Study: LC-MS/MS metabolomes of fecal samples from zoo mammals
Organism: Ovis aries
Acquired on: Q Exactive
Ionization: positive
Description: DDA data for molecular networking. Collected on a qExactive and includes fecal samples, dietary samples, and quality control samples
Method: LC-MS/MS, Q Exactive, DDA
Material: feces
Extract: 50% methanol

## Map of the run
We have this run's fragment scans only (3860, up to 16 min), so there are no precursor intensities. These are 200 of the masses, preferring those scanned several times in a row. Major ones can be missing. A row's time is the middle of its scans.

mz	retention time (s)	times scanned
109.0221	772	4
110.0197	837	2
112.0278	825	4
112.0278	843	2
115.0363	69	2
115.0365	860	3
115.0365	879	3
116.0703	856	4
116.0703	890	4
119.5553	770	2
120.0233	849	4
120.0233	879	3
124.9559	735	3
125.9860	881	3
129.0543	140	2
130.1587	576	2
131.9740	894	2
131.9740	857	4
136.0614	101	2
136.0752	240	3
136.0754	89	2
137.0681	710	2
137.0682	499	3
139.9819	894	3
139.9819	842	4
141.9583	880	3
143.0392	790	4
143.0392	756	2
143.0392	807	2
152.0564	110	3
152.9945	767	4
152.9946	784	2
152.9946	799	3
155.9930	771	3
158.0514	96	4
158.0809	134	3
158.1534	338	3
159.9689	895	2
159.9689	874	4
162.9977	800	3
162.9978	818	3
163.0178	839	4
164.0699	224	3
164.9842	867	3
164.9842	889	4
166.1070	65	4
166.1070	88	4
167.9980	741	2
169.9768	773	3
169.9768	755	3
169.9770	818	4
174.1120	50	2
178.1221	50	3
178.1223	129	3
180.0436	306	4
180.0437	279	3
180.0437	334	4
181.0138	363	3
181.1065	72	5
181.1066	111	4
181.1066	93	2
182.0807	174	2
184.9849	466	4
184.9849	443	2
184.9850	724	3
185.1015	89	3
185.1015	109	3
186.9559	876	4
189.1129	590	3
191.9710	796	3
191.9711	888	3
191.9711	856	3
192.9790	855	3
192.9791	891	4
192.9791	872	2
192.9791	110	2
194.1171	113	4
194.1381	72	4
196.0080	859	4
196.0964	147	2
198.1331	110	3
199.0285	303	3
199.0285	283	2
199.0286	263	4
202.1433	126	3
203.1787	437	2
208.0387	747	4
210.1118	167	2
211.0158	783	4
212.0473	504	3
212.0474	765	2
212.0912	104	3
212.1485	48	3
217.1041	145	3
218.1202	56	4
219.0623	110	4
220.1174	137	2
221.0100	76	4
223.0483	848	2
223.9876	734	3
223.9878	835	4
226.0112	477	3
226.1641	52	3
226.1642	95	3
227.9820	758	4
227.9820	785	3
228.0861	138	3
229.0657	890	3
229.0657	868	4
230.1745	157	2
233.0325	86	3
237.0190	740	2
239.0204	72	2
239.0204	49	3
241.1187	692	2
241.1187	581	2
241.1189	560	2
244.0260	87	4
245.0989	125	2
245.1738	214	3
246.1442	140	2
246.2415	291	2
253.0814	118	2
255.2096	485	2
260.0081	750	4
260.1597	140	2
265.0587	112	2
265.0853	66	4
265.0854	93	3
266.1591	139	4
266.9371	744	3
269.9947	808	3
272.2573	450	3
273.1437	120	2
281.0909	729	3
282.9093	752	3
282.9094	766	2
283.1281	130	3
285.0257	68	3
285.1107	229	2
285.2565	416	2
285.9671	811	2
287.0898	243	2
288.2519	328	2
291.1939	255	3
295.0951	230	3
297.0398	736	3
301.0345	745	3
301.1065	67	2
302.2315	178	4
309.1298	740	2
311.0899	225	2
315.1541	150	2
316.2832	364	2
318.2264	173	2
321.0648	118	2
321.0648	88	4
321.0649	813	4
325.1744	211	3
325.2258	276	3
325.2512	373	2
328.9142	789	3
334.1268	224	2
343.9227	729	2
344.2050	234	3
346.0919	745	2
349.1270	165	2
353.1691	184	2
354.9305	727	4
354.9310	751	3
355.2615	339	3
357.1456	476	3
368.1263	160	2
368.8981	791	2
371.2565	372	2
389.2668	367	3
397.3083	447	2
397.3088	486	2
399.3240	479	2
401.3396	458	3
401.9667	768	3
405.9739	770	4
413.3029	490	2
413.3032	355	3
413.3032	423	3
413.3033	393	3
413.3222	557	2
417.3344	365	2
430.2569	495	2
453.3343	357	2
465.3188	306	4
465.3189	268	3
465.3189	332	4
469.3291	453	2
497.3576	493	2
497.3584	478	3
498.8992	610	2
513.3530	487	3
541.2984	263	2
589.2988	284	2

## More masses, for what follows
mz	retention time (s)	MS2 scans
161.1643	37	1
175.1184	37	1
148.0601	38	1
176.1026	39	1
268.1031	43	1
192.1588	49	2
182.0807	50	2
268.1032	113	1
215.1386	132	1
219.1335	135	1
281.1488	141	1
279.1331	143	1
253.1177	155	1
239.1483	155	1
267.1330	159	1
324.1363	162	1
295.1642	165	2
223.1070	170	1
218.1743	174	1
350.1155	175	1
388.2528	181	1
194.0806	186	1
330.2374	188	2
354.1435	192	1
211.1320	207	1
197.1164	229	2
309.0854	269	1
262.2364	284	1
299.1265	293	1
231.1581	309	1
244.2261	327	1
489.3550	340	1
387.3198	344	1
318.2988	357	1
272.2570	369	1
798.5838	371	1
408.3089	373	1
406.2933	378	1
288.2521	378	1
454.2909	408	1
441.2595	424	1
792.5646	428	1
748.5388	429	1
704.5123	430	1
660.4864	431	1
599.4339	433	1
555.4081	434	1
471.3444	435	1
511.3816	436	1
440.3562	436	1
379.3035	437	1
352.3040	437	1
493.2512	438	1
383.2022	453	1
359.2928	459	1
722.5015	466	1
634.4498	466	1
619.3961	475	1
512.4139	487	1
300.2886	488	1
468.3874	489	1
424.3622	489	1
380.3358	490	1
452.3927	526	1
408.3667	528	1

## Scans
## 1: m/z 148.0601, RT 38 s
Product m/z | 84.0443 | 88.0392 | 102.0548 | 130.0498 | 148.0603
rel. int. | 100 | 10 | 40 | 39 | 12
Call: glutamic acid, C5H9NO4, [M+H]+, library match (level 2). SMILES NC(CCC(=O)O)C(=O)O.
Fragment ions:
148.0603 C5H10NO4+ precursor
130.0498 C5H8NO3+ (loss of H2O)
102.0548 C4H8NO2+ (loss of CH2O2)
84.0443 C4H6NO+ (loss of CH2O2 + H2O)

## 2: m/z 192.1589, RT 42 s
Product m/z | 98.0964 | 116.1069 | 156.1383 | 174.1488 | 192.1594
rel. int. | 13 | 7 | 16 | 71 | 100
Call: [M+H]+, C9H21NO3, CC(O)CN(CC(C)O)CC(C)O, Triisopropanolamine [level 2].
Fragment ions:
192.1594 C9H22NO3+ precursor
174.1488 C9H20NO2+ (loss of H2O)
156.1383 C9H18NO+ (loss of 2 H2O)
116.1069 C6H14NO+ (loss of C3H8O2)
98.0964 C6H12N+

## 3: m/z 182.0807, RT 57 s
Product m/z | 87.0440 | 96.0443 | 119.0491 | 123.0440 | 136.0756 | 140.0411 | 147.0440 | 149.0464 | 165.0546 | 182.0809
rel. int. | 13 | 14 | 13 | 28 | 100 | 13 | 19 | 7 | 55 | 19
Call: Tyrosine, C9H11NO3, [M+H]+, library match (level 2). SMILES NC(Cc1ccc(O)cc1)C(=O)O.
Fragment ions:
182.0809 C9H12NO3+ precursor
165.0546 C9H9O3+ (loss of NH3)
147.0440 C9H7O2+ (loss of H2O + NH3)
136.0756 C8H10NO+ (loss of CH2O2)
123.0440 C7H7O2+ (loss of C2H5NO)
119.0491 C8H7O+ (loss of CH5NO2)

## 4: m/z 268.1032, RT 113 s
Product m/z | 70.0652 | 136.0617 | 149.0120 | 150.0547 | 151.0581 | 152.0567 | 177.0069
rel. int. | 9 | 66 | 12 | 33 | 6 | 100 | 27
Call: Tentatively 2'-Deoxyguanosine, N=c1nc(O)c2ncn(C3CC(O)C(CO)O3)c2[nH]1 or a related isomer (C10H13N5O4, [M+H]+). Likely class: Purine nucleosides.
Fragment ions:
152.0567 C5H6N5O+
150.0547 C8H8NO2+
136.0617 C5H6N5+
70.0652 C4H8N+
Chance of each structure for C10H13N5O4 [M+H]+:
2'-Deoxyguanosine, N=c1nc(O)c2ncn(C3CC(O)C(CO)O3)c2[nH]1: 37%
other: 63%

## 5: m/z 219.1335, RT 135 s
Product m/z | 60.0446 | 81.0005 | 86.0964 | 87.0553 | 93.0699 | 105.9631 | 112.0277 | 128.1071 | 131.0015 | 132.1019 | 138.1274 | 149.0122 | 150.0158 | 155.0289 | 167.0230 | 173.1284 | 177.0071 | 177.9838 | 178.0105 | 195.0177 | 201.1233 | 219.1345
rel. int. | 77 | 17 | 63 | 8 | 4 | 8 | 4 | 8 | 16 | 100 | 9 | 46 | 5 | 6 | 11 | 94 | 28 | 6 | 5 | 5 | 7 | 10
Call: Tentatively Serylleucine, CC(C)CC(NC(=O)C(N)CO)C(=O)O or a related isomer (C9H18N2O4, [M+H]+).
Fragment ions:
219.1345 C9H19N2O4+ precursor
201.1233 C9H17N2O3+ (loss of H2O)
173.1284 C8H17N2O2+ (loss of CH2O2)
132.1019 C6H14NO2+ (loss of C3H5NO2)
128.1071 C7H14NO+ (loss of C2H5NO3)
93.0699 C7H9+
87.0553 C3H7N2O+
86.0964 C5H12N+
60.0446 C2H6NO+
Chance of each structure for C9H18N2O4 [M+H]+:
Serylleucine, CC(C)CC(NC(=O)C(N)CO)C(=O)O: 21%
Ser-Ile, CCC(C)C(NC(=O)C(N)CO)C(=O)O: 4%
other: 75%

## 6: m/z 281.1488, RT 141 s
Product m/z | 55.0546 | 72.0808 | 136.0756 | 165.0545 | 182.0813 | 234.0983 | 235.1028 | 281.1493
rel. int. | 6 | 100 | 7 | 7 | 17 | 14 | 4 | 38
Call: Level 2: Val-Tyr | C14H20N2O4 | [M+H]+ | c1(O)ccc(CC(NC(=O)C(N)C(C)C)C(=O)O)cc1.
Fragment ions:
281.1493 C14H21N2O4+ precursor
182.0813 C9H12NO3+ (piece *NC(Cc1ccc(O)cc1)C(=O)O)
165.0545 C9H9O3+ (piece *C(Cc1ccc(O)cc1)C(=O)O)
136.0756 C8H10NO+ tyrosine immonium
72.0808 C4H10N+ valine immonium
55.0546 C4H7+

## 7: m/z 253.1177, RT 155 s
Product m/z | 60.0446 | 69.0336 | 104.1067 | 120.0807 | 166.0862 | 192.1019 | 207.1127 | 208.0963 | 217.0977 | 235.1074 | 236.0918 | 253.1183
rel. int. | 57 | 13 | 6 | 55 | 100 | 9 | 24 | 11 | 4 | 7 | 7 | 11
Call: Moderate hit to Ser-phe, C(=O)(O)C(Cc1ccccc1)NC(=O)C(N)CO; C12H16N2O4 as [M+H]+. The formula is firmer than the structure.
Fragment ions:
253.1183 C12H17N2O4+ precursor
235.1074 C12H15N2O3+ (loss of H2O)
207.1127 C11H15N2O2+ (loss of CH2O2)
166.0862 C9H12NO2+ (loss of C3H5NO2)
120.0807 C8H10N+
60.0446 C2H6NO+

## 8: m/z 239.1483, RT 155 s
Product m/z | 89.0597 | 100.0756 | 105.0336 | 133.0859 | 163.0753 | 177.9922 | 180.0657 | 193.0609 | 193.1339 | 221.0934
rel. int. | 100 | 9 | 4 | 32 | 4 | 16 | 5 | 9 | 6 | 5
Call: [M+H]+ of C10H22O6; probably pentaethylene glycol, OCCOCCOCCOCCOCCO or a near isomer.
Fragment ions:
133.0859 C6H13O3+
105.0336 C7H5O+
89.0597 C4H9O2+
Chance of each structure for C10H22O6 [M+H]+:
pentaethylene glycol, OCCOCCOCCOCCOCCO: 43%
other: 57%

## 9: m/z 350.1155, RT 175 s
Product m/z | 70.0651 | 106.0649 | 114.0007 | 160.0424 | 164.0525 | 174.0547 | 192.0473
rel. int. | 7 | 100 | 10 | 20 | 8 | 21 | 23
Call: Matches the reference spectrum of Ampicillin. Formula C16H19N3O4S, ion [M+H]+, structure CC1(C)SC2C(NC(=O)C(N)c3ccccc3)C(=O)N2C1C(=O)O.
Fragment ions:
192.0473 C10H10NOS+
174.0547 C10H8NO2+
164.0525 C9H10NS+
160.0424 C6H10NO2S+
114.0007 C4H4NOS+
106.0649 C7H8N+ (piece *C(N)c1ccccc1)
70.0651 C4H8N+

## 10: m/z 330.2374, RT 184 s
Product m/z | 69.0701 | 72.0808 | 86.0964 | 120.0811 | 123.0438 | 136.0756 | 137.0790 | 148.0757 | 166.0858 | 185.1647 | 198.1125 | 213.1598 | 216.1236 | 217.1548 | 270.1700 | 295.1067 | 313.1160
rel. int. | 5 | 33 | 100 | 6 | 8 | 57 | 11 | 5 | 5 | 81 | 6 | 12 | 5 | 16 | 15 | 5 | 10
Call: Tentatively Ile-Val-Val, CCC(C)C(N)C(=O)NC(C(=O)NC(C(=O)O)C(C)C)C(C)C or a related isomer (C16H31N3O4, [M+H]+).
Fragment ions:
270.1700 C14H24NO4+ (loss of C2H8N2)
217.1548 C10H21N2O3+
216.1236 C10H18NO4+
213.1598 C11H21N2O2+
198.1125 C10H16NO3+
185.1647 C10H21N2O+
166.0858 C9H12NO2+
148.0757 C9H10NO+
136.0756 C8H10NO+
123.0438 C7H7O2+
120.0811 C8H10N+
86.0964 C5H12N+
72.0808 C4H10N+
69.0701 C5H9+
Chance of each structure for C16H31N3O4 [M+H]+:
Ile-Val-Val, CCC(C)C(N)C(=O)NC(C(=O)NC(C(=O)O)C(C)C)C(C)C: 17%
Leu-Val-Val, CC(C)CC(N)C(=O)NC(C(=O)NC(C(=O)O)C(C)C)C(C)C: 9%
Val-Leu-Val, CC(C)CC(NC(=O)C(N)C(C)C)C(=O)NC(C(=O)O)C(C)C: 3%
other: 71%

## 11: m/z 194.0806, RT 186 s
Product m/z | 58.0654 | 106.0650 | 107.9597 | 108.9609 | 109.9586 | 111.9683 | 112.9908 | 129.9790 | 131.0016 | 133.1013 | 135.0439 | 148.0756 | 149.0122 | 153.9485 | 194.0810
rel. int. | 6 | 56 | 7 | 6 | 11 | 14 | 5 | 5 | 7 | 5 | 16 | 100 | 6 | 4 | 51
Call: [M+H]+ of C10H11NO3; probably actarit, CC(=O)Nc1ccc(CC(=O)O)cc1 or a near isomer.
Fragment ions:
194.0810 C10H12NO3+ precursor
148.0756 C9H10NO+ (loss of CH2O2)
135.0439 C8H7O2+ (loss of C2H5NO)
106.0650 C7H8N+ (loss of C3H4O3)
58.0654 C3H8N+
Chance of each structure for C10H11NO3 [M+H]+:
actarit, CC(=O)Nc1ccc(CC(=O)O)cc1: 39%
other: 61%

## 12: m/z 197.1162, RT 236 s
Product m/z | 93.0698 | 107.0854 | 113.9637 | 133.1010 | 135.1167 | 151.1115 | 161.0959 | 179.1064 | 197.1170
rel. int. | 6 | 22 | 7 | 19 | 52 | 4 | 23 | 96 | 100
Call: Loliolide, C11H16O3, [M+H]+, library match (level 2). SMILES CC1(C)CC(O)CC2(C)OC(=O)C=C12.
Fragment ions:
197.1170 C11H17O3+ precursor
179.1064 C11H15O2+ (loss of H2O)
161.0959 C11H13O+ (loss of 2 H2O)
151.1115 C10H15O+ (loss of CH2O2)
135.1167 C10H15+ (loss of CH2O3)
133.1010 C10H13+ (loss of CH2O2 + H2O)
107.0854 C8H11+ (loss of C3H6O3)
93.0698 C7H9+

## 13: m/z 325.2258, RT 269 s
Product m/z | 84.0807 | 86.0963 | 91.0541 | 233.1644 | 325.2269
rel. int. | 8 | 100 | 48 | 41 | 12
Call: C21H29N2O, seen as [M]+. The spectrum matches Denatonium, C(c1ccccc1)[N+](CC)(CC)CC(=O)Nc1c(C)cccc1C (MSI level 2). Regioisomers cannot be ruled out by MS2.
Fragment ions:
325.2269 C21H29N2O+ precursor
233.1644 C14H21N2O+ (loss of C7H8)
91.0541 C7H7+ benzyl/tropylium
86.0963 C5H12N+
84.0807 C5H10N+

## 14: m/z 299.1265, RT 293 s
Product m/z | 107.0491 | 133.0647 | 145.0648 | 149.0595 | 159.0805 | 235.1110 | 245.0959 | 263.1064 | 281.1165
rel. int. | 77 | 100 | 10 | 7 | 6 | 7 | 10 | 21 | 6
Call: Enterolactone, C18H18O4, [M+H]+, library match (level 2). SMILES O=C1OCC(Cc2cccc(O)c2)C1Cc1cccc(O)c1.
Fragment ions:
281.1165 C18H17O3+ (loss of H2O)
263.1064 C18H15O2+ (loss of 2 H2O)
245.0959 C18H13O+ (loss of 3 H2O)
235.1110 C17H15O+ (loss of CH2O2 + H2O)
159.0805 C11H11O+
149.0595 C9H9O2+
145.0648 C10H9O+
133.0647 C9H9O+
107.0491 C7H7O+ (piece *Cc1cccc(O)c1)

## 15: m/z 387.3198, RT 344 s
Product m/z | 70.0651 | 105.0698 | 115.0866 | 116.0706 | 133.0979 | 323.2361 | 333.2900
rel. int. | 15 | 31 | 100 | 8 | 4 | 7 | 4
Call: [M+H]+ of C21H42N2O4; probably 3-hydroxyhexadecanoyl ornithine, CCCCCCCCCCCCCC(O)CC(=O)NC(CCCN)C(=O)O or a near isomer. Likely class: Carboxylic acids and derivatives.
Fragment ions:
333.2900 C21H37N2O+ (loss of 3 H2O)
133.0979 C5H13N2O2+
116.0706 C5H10NO2+
115.0866 C5H11N2O+
105.0698 C8H9+
70.0651 C4H8N+
Chance of each structure for C21H42N2O4 [M+H]+:
3-hydroxyhexadecanoyl ornithine, CCCCCCCCCCCCCC(O)CC(=O)NC(CCCN)C(=O)O: 17%
other: 83%

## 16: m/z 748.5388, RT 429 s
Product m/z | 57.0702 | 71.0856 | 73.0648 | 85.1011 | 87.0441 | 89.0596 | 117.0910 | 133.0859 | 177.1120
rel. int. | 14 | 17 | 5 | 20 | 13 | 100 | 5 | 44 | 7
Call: Tentatively CCCCCCCCCCOCCOCCOCCOCCOCCOCCOCCOCCOCCOCCOCCOCCOCCO or a related isomer (C36H74O14, [M+NH4]+).
Fragment ions:
177.1120 C8H17O4+
133.0859 C6H13O3+
117.0910 C6H13O2+
89.0596 C4H9O2+
87.0441 C4H7O2+
85.1011 C6H13+
73.0648 C4H9O+
71.0856 C5H11+
57.0702 C4H9+

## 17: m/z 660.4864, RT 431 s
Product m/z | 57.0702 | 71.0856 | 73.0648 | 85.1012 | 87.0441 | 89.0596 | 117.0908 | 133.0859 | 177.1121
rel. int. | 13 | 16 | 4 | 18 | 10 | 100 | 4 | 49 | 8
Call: Tentatively CCCCCCCCCCOCCOCCOCCOCCOCCOCCOCCOCCOCCOCCOCCO or a related isomer (C32H66O12, [M+NH4]+).
Fragment ions:
177.1121 C8H17O4+
133.0859 C6H13O3+
117.0908 C6H13O2+
89.0596 C4H9O2+
87.0441 C4H7O2+
85.1012 C6H13+
73.0648 C4H9O+
71.0856 C5H11+
57.0702 C4H9+

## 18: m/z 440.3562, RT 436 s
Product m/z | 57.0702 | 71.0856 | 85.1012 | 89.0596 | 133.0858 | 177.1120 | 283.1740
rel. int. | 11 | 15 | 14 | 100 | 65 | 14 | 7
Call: Tentatively CCCCCCCCCCOCCOCCOCCOCCOCCOCCO or a related isomer (C22H46O7, [M+NH4]+).
Fragment ions:
283.1740 C12H27O7+
177.1120 C8H17O4+
133.0858 C6H13O3+
89.0596 C4H9O2+
85.1012 C6H13+
71.0856 C5H11+
57.0702 C4H9+

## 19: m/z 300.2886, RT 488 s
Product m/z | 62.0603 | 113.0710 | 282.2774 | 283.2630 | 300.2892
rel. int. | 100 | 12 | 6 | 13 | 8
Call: [M+H]+ of Palmitoylethanolamide (C18H37NO2); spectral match. CCCCCCCCCCCCCCCC(=O)NCCO Chain, branch and double-bond positions are not determined.
Fragment ions:
300.2892 C18H38NO2+ precursor
283.2630 C18H35O2+ (loss of NH3)
62.0603 C2H8NO+

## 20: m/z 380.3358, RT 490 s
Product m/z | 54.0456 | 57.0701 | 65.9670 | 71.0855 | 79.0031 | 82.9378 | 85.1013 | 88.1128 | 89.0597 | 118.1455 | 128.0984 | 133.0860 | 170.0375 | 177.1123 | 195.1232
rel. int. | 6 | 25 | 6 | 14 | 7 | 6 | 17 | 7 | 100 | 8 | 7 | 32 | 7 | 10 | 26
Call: [M+NH4]+ of C20H42O5; probably 3,6,9,12-Tetraoxatetracosan-1-ol, CCCCCCCCCCCCOCCOCCOCCOCCO or a near isomer.
Fragment ions:
195.1232 C8H19O5+
85.1013 C6H13+
71.0855 C5H11+
57.0701 C4H9+

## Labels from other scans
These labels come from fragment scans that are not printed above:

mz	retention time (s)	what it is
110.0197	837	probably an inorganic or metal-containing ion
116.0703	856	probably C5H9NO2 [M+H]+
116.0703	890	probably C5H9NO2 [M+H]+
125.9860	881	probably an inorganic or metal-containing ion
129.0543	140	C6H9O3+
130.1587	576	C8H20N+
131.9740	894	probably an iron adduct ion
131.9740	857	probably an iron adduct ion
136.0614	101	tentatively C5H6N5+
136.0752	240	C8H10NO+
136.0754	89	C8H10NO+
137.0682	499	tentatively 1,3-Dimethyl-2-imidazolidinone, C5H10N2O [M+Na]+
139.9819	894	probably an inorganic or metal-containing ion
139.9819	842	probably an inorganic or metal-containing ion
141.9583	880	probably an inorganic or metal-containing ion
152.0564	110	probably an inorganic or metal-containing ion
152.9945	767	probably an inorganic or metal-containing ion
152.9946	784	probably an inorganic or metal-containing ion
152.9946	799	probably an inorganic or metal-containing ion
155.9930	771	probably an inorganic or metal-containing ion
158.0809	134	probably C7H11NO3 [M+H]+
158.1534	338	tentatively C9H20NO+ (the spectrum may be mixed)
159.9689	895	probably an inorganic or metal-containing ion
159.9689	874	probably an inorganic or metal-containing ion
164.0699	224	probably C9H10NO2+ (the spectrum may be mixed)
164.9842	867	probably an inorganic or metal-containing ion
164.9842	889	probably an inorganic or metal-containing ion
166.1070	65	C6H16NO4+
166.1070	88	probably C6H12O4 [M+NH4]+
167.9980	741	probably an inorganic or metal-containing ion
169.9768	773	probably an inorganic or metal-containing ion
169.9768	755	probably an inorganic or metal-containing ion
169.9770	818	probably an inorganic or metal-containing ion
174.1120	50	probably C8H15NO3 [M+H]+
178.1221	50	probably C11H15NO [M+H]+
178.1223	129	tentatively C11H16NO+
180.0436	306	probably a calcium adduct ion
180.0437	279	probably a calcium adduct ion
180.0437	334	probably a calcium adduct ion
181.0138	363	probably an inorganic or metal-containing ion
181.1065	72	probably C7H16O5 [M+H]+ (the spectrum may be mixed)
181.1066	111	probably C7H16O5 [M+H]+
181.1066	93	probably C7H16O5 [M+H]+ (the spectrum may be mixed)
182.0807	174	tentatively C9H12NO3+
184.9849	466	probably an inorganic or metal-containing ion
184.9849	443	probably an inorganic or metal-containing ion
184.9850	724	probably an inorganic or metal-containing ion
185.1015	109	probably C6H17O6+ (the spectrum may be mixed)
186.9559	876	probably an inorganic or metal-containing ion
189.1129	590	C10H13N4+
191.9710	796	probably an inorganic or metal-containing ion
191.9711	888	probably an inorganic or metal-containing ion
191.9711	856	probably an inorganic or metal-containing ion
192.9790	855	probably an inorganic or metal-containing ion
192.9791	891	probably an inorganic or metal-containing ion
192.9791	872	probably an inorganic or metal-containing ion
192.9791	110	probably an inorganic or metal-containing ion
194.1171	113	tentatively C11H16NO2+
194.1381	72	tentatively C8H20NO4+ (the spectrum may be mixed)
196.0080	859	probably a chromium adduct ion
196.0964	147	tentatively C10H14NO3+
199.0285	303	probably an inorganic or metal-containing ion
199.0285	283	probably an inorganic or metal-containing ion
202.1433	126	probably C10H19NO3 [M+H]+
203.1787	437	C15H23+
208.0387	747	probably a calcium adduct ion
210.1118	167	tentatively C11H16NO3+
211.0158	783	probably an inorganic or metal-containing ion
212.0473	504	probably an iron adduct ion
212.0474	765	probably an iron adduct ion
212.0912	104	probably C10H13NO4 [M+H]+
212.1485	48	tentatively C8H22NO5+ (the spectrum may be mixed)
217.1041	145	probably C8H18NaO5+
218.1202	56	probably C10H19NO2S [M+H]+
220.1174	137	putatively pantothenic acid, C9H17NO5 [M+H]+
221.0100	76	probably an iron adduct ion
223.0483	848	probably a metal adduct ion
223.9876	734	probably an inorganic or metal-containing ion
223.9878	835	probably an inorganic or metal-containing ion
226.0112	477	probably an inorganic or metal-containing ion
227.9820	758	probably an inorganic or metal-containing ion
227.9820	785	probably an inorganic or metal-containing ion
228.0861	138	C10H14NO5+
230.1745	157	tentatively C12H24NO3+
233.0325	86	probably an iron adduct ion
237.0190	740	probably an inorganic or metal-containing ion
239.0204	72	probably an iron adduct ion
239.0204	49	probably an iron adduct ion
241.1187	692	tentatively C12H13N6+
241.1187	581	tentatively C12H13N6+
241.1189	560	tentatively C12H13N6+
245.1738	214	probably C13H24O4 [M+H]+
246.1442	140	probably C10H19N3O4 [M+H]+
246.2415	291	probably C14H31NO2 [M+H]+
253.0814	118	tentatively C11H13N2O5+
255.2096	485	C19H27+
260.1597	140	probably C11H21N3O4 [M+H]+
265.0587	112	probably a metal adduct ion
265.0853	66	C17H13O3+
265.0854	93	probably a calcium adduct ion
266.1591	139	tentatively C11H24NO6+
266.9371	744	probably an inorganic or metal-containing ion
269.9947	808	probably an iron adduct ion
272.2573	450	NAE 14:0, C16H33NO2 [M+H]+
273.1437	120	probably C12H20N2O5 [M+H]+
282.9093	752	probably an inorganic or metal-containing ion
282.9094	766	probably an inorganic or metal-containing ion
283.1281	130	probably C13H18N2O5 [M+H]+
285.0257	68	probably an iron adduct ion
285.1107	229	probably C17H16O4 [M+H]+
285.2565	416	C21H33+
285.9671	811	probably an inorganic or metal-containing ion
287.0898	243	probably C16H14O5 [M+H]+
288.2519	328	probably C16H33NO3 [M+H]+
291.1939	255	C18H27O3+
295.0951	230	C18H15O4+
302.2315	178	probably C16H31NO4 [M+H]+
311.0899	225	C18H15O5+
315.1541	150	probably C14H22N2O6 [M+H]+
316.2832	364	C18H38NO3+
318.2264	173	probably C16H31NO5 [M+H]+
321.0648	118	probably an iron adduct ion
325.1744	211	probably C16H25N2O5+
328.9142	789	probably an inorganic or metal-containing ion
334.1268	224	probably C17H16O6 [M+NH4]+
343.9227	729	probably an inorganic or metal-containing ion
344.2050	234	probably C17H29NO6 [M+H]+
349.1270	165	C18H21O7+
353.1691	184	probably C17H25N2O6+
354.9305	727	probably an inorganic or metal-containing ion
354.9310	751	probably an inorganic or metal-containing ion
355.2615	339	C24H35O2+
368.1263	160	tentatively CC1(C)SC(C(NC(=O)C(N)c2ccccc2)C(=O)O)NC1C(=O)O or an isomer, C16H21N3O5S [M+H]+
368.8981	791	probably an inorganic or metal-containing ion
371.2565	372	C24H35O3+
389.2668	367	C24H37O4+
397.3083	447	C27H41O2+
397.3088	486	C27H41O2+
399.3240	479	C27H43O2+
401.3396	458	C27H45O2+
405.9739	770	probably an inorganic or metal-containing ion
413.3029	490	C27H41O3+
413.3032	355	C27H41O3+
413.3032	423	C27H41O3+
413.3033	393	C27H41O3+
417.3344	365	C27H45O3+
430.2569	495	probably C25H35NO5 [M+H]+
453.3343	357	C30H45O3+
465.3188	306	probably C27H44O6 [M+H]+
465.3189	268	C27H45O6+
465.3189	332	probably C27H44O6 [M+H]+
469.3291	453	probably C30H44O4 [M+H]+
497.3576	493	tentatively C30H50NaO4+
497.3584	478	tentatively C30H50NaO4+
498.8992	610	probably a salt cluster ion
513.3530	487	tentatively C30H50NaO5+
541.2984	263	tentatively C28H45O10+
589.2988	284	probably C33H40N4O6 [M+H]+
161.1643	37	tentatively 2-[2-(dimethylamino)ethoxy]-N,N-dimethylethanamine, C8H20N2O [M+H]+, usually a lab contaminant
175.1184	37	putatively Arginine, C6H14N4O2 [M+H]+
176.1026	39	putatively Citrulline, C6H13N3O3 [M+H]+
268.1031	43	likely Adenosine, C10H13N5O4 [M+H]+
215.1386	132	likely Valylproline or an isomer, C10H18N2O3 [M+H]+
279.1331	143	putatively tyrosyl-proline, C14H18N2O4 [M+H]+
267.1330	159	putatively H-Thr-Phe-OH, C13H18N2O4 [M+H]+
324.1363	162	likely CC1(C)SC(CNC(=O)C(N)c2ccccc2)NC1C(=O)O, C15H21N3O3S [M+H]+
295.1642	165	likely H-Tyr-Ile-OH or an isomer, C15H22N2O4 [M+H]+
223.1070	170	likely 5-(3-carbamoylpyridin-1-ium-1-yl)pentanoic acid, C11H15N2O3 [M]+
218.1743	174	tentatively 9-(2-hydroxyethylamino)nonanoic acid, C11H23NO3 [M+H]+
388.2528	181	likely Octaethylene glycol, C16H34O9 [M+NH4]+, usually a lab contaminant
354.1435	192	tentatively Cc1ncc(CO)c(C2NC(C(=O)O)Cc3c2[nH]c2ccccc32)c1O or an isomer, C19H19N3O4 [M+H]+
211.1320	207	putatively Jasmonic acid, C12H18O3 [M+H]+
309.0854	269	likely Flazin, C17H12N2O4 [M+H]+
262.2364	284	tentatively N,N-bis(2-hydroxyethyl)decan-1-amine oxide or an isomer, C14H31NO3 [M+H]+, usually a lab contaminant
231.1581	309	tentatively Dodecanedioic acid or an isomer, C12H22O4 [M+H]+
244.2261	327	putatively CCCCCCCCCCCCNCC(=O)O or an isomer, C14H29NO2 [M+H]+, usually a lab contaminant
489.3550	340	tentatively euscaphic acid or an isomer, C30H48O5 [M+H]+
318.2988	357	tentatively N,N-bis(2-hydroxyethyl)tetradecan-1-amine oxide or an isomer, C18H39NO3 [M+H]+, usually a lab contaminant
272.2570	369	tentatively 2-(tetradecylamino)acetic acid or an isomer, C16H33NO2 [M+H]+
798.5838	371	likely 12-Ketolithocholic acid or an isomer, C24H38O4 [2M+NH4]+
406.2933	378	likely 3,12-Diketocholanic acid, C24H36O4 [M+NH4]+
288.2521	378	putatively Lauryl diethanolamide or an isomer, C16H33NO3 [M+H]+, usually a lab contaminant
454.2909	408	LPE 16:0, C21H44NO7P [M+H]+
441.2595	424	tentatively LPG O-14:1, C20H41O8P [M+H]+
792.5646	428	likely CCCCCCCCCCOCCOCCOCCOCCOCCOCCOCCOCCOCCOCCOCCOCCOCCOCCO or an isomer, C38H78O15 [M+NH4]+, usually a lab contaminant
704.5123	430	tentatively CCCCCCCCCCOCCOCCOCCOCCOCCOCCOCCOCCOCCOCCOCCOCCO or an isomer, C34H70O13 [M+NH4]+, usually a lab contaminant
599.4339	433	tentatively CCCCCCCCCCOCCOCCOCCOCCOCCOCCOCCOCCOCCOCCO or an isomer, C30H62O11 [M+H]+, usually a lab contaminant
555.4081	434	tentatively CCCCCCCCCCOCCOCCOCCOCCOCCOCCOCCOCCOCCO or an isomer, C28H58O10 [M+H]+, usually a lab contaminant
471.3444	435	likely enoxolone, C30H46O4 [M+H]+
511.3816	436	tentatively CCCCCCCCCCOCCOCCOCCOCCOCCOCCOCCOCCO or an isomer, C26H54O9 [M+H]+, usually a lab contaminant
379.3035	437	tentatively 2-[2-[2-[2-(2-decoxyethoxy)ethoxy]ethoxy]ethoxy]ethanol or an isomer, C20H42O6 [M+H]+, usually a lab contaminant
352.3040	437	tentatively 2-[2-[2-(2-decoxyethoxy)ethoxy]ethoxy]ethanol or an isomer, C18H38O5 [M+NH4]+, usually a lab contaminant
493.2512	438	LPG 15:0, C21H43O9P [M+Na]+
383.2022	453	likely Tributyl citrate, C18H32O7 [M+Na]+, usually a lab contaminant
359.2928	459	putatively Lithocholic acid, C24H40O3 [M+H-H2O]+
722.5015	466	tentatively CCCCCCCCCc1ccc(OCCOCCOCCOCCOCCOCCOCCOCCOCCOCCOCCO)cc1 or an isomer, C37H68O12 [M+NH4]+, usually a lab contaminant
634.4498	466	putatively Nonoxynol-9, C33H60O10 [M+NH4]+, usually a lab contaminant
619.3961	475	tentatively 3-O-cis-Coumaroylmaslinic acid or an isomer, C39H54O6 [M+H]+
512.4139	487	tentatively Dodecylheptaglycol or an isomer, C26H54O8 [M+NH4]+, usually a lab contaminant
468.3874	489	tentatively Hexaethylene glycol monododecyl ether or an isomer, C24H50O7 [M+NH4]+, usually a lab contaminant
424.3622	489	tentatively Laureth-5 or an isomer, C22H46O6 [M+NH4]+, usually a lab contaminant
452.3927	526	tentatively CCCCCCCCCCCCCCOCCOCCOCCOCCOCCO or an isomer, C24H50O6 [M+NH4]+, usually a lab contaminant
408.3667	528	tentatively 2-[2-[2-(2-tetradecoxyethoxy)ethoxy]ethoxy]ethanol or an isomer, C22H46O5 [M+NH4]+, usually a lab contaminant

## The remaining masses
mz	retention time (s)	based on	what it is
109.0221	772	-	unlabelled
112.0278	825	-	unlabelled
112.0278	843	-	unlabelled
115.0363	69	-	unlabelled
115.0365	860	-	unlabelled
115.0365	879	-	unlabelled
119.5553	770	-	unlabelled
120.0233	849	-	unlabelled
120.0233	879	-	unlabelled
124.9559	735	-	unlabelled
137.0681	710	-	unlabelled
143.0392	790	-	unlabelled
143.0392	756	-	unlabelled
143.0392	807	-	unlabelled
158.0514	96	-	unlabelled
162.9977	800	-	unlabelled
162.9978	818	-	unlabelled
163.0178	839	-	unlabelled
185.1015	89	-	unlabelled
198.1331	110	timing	probably [M+NH4]+ of the molecule that gives 181.1066 (C7H16O5)
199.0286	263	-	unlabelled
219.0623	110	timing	probably [M+K]+ of the molecule that gives 181.1066 (C7H16O5)
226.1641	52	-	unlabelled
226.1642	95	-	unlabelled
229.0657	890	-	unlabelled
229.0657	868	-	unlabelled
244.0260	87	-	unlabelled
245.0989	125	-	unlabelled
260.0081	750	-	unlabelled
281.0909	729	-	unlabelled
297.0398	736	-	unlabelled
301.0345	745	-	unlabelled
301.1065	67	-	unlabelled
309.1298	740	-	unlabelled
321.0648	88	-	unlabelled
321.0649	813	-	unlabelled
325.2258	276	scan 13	putatively Denatonium, C21H29N2O [M]+, usually a lab contaminant
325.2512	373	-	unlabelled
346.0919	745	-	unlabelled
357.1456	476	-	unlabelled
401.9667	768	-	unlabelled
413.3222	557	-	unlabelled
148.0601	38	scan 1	putatively glutamic acid, C5H9NO4 [M+H]+
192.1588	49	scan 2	putatively Triisopropanolamine, C9H21NO3 [M+H]+, usually a lab contaminant
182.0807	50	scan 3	putatively Tyrosine, C9H11NO3 [M+H]+
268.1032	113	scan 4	tentatively 2'-Deoxyguanosine or an isomer, C10H13N5O4 [M+H]+
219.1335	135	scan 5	tentatively Serylleucine or an isomer, C9H18N2O4 [M+H]+
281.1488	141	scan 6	putatively Val-Tyr, C14H20N2O4 [M+H]+
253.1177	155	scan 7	tentatively Ser-phe or an isomer, C12H16N2O4 [M+H]+
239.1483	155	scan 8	likely pentaethylene glycol or an isomer, C10H22O6 [M+H]+, usually a lab contaminant
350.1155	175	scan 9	putatively Ampicillin, C16H19N3O4S [M+H]+
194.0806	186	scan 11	likely actarit or an isomer, C10H11NO3 [M+H]+
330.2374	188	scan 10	tentatively Ile-Val-Val or an isomer, C16H31N3O4 [M+H]+
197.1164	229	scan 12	putatively Loliolide, C11H16O3 [M+H]+
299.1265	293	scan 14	putatively Enterolactone, C18H18O4 [M+H]+
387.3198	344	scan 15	likely 3-hydroxyhexadecanoyl ornithine or an isomer, C21H42N2O4 [M+H]+
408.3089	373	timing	probably [M+NH4]+ of the molecule that gives 798.5838 (likely 12-Ketolithocholic acid or an isomer)
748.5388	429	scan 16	tentatively CCCCCCCCCCOCCOCCOCCOCCOCCOCCOCCOCCOCCOCCOCCOCCOCCO or an isomer, C36H74O14 [M+NH4]+, usually a lab contaminant
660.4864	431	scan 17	tentatively CCCCCCCCCCOCCOCCOCCOCCOCCOCCOCCOCCOCCOCCOCCO or an isomer, C32H66O12 [M+NH4]+, usually a lab contaminant
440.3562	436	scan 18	tentatively CCCCCCCCCCOCCOCCOCCOCCOCCOCCO or an isomer, C22H46O7 [M+NH4]+, usually a lab contaminant
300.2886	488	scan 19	putatively Palmitoylethanolamide or an isomer, C18H37NO2 [M+H]+
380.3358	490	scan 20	likely 3,6,9,12-Tetraoxatetracosan-1-ol or an isomer, C20H42O5 [M+NH4]+, usually a lab contaminant

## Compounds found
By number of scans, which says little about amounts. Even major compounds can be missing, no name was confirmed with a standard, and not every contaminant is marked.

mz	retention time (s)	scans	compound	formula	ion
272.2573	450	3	NAE 14:0	C16H33NO2	[M+H]+
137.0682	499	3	tentatively 1,3-Dimethyl-2-imidazolidinone	C5H10N2O	[M+Na]+
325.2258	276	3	putatively Denatonium, usually a lab contaminant	C21H29N2O	[M]+
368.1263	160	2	tentatively CC1(C)SC(C(NC(=O)C(N)c2ccccc2)C(=O)O)NC1C(=O)O or an isomer	C16H21N3O5S	[M+H]+
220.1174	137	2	putatively pantothenic acid	C9H17NO5	[M+H]+
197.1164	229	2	putatively Loliolide	C11H16O3	[M+H]+
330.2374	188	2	tentatively Ile-Val-Val or an isomer	C16H31N3O4	[M+H]+
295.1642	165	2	likely H-Tyr-Ile-OH or an isomer	C15H22N2O4	[M+H]+
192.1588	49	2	putatively Triisopropanolamine, usually a lab contaminant	C9H21NO3	[M+H]+
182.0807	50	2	putatively Tyrosine	C9H11NO3	[M+H]+
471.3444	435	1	likely enoxolone	C30H46O4	[M+H]+
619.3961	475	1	tentatively 3-O-cis-Coumaroylmaslinic acid or an isomer	C39H54O6	[M+H]+
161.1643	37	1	tentatively 2-[2-(dimethylamino)ethoxy]-N,N-dimethylethanamine, usually a lab contaminant	C8H20N2O	[M+H]+
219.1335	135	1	tentatively Serylleucine or an isomer	C9H18N2O4	[M+H]+
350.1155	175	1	putatively Ampicillin	C16H19N3O4S	[M+H]+
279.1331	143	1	putatively tyrosyl-proline	C14H18N2O4	[M+H]+
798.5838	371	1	likely 12-Ketolithocholic acid or an isomer	C24H38O4	[2M+NH4]+
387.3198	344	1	likely 3-hydroxyhexadecanoyl ornithine or an isomer	C21H42N2O4	[M+H]+
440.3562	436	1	tentatively CCCCCCCCCCOCCOCCOCCOCCOCCOCCO or an isomer, usually a lab contaminant	C22H46O7	[M+NH4]+
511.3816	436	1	tentatively CCCCCCCCCCOCCOCCOCCOCCOCCOCCOCCOCCO or an isomer, usually a lab contaminant	C26H54O9	[M+H]+
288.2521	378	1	putatively Lauryl diethanolamide or an isomer, usually a lab contaminant	C16H33NO3	[M+H]+
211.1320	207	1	putatively Jasmonic acid	C12H18O3	[M+H]+
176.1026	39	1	putatively Citrulline	C6H13N3O3	[M+H]+
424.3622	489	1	tentatively Laureth-5 or an isomer, usually a lab contaminant	C22H46O6	[M+NH4]+
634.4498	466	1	putatively Nonoxynol-9, usually a lab contaminant	C33H60O10	[M+NH4]+
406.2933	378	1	likely 3,12-Diketocholanic acid	C24H36O4	[M+NH4]+
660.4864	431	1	tentatively CCCCCCCCCCOCCOCCOCCOCCOCCOCCOCCOCCOCCOCCOCCO or an isomer, usually a lab contaminant	C32H66O12	[M+NH4]+
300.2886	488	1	putatively Palmitoylethanolamide or an isomer	C18H37NO2	[M+H]+
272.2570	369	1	tentatively 2-(tetradecylamino)acetic acid or an isomer	C16H33NO2	[M+H]+
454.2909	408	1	LPE 16:0	C21H44NO7P	[M+H]+
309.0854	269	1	likely Flazin	C17H12N2O4	[M+H]+
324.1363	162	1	likely CC1(C)SC(CNC(=O)C(N)c2ccccc2)NC1C(=O)O	C15H21N3O3S	[M+H]+
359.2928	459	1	putatively Lithocholic acid	C24H40O3	[M+H-H2O]+
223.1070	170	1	likely 5-(3-carbamoylpyridin-1-ium-1-yl)pentanoic acid	C11H15N2O3	[M]+
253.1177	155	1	tentatively Ser-phe or an isomer	C12H16N2O4	[M+H]+
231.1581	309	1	tentatively Dodecanedioic acid or an isomer	C12H22O4	[M+H]+
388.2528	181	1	likely Octaethylene glycol, usually a lab contaminant	C16H34O9	[M+NH4]+
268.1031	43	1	likely Adenosine	C10H13N5O4	[M+H]+
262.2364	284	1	tentatively N,N-bis(2-hydroxyethyl)decan-1-amine oxide or an isomer, usually a lab contaminant	C14H31NO3	[M+H]+
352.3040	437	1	tentatively 2-[2-[2-(2-decoxyethoxy)ethoxy]ethoxy]ethanol or an isomer, usually a lab contaminant	C18H38O5	[M+NH4]+
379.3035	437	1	tentatively 2-[2-[2-[2-(2-decoxyethoxy)ethoxy]ethoxy]ethoxy]ethanol or an isomer, usually a lab contaminant	C20H42O6	[M+H]+
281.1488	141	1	putatively Val-Tyr	C14H20N2O4	[M+H]+
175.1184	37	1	putatively Arginine	C6H14N4O2	[M+H]+
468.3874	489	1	tentatively Hexaethylene glycol monododecyl ether or an isomer, usually a lab contaminant	C24H50O7	[M+NH4]+
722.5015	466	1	tentatively CCCCCCCCCc1ccc(OCCOCCOCCOCCOCCOCCOCCOCCOCCOCCOCCO)cc1 or an isomer, usually a lab contaminant	C37H68O12	[M+NH4]+
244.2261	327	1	putatively CCCCCCCCCCCCNCC(=O)O or an isomer, usually a lab contaminant	C14H29NO2	[M+H]+
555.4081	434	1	tentatively CCCCCCCCCCOCCOCCOCCOCCOCCOCCOCCOCCOCCO or an isomer, usually a lab contaminant	C28H58O10	[M+H]+
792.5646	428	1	likely CCCCCCCCCCOCCOCCOCCOCCOCCOCCOCCOCCOCCOCCOCCOCCOCCOCCO or an isomer, usually a lab contaminant	C38H78O15	[M+NH4]+
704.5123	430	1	tentatively CCCCCCCCCCOCCOCCOCCOCCOCCOCCOCCOCCOCCOCCOCCOCCO or an isomer, usually a lab contaminant	C34H70O13	[M+NH4]+
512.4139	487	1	tentatively Dodecylheptaglycol or an isomer, usually a lab contaminant	C26H54O8	[M+NH4]+
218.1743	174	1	tentatively 9-(2-hydroxyethylamino)nonanoic acid	C11H23NO3	[M+H]+
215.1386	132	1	likely Valylproline or an isomer	C10H18N2O3	[M+H]+
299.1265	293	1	putatively Enterolactone	C18H18O4	[M+H]+
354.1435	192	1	tentatively Cc1ncc(CO)c(C2NC(C(=O)O)Cc3c2[nH]c2ccccc32)c1O or an isomer	C19H19N3O4	[M+H]+
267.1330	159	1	putatively H-Thr-Phe-OH	C13H18N2O4	[M+H]+
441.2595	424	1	tentatively LPG O-14:1	C20H41O8P	[M+H]+
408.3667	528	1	tentatively 2-[2-[2-(2-tetradecoxyethoxy)ethoxy]ethoxy]ethanol or an isomer, usually a lab contaminant	C22H46O5	[M+NH4]+
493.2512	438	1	LPG 15:0	C21H43O9P	[M+Na]+
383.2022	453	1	likely Tributyl citrate, usually a lab contaminant	C18H32O7	[M+Na]+
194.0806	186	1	likely actarit or an isomer	C10H11NO3	[M+H]+
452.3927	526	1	tentatively CCCCCCCCCCCCCCOCCOCCOCCOCCOCCO or an isomer, usually a lab contaminant	C24H50O6	[M+NH4]+
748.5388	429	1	tentatively CCCCCCCCCCOCCOCCOCCOCCOCCOCCOCCOCCOCCOCCOCCOCCOCCO or an isomer, usually a lab contaminant	C36H74O14	[M+NH4]+
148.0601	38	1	putatively glutamic acid	C5H9NO4	[M+H]+
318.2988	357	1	tentatively N,N-bis(2-hydroxyethyl)tetradecan-1-amine oxide or an isomer, usually a lab contaminant	C18H39NO3	[M+H]+
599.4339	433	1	tentatively CCCCCCCCCCOCCOCCOCCOCCOCCOCCOCCOCCOCCOCCO or an isomer, usually a lab contaminant	C30H62O11	[M+H]+
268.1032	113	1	tentatively 2'-Deoxyguanosine or an isomer	C10H13N5O4	[M+H]+
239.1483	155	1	likely pentaethylene glycol or an isomer, usually a lab contaminant	C10H22O6	[M+H]+
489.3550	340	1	tentatively euscaphic acid or an isomer	C30H48O5	[M+H]+
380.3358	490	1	likely 3,6,9,12-Tetraoxatetracosan-1-ol or an isomer, usually a lab contaminant	C20H42O5	[M+NH4]+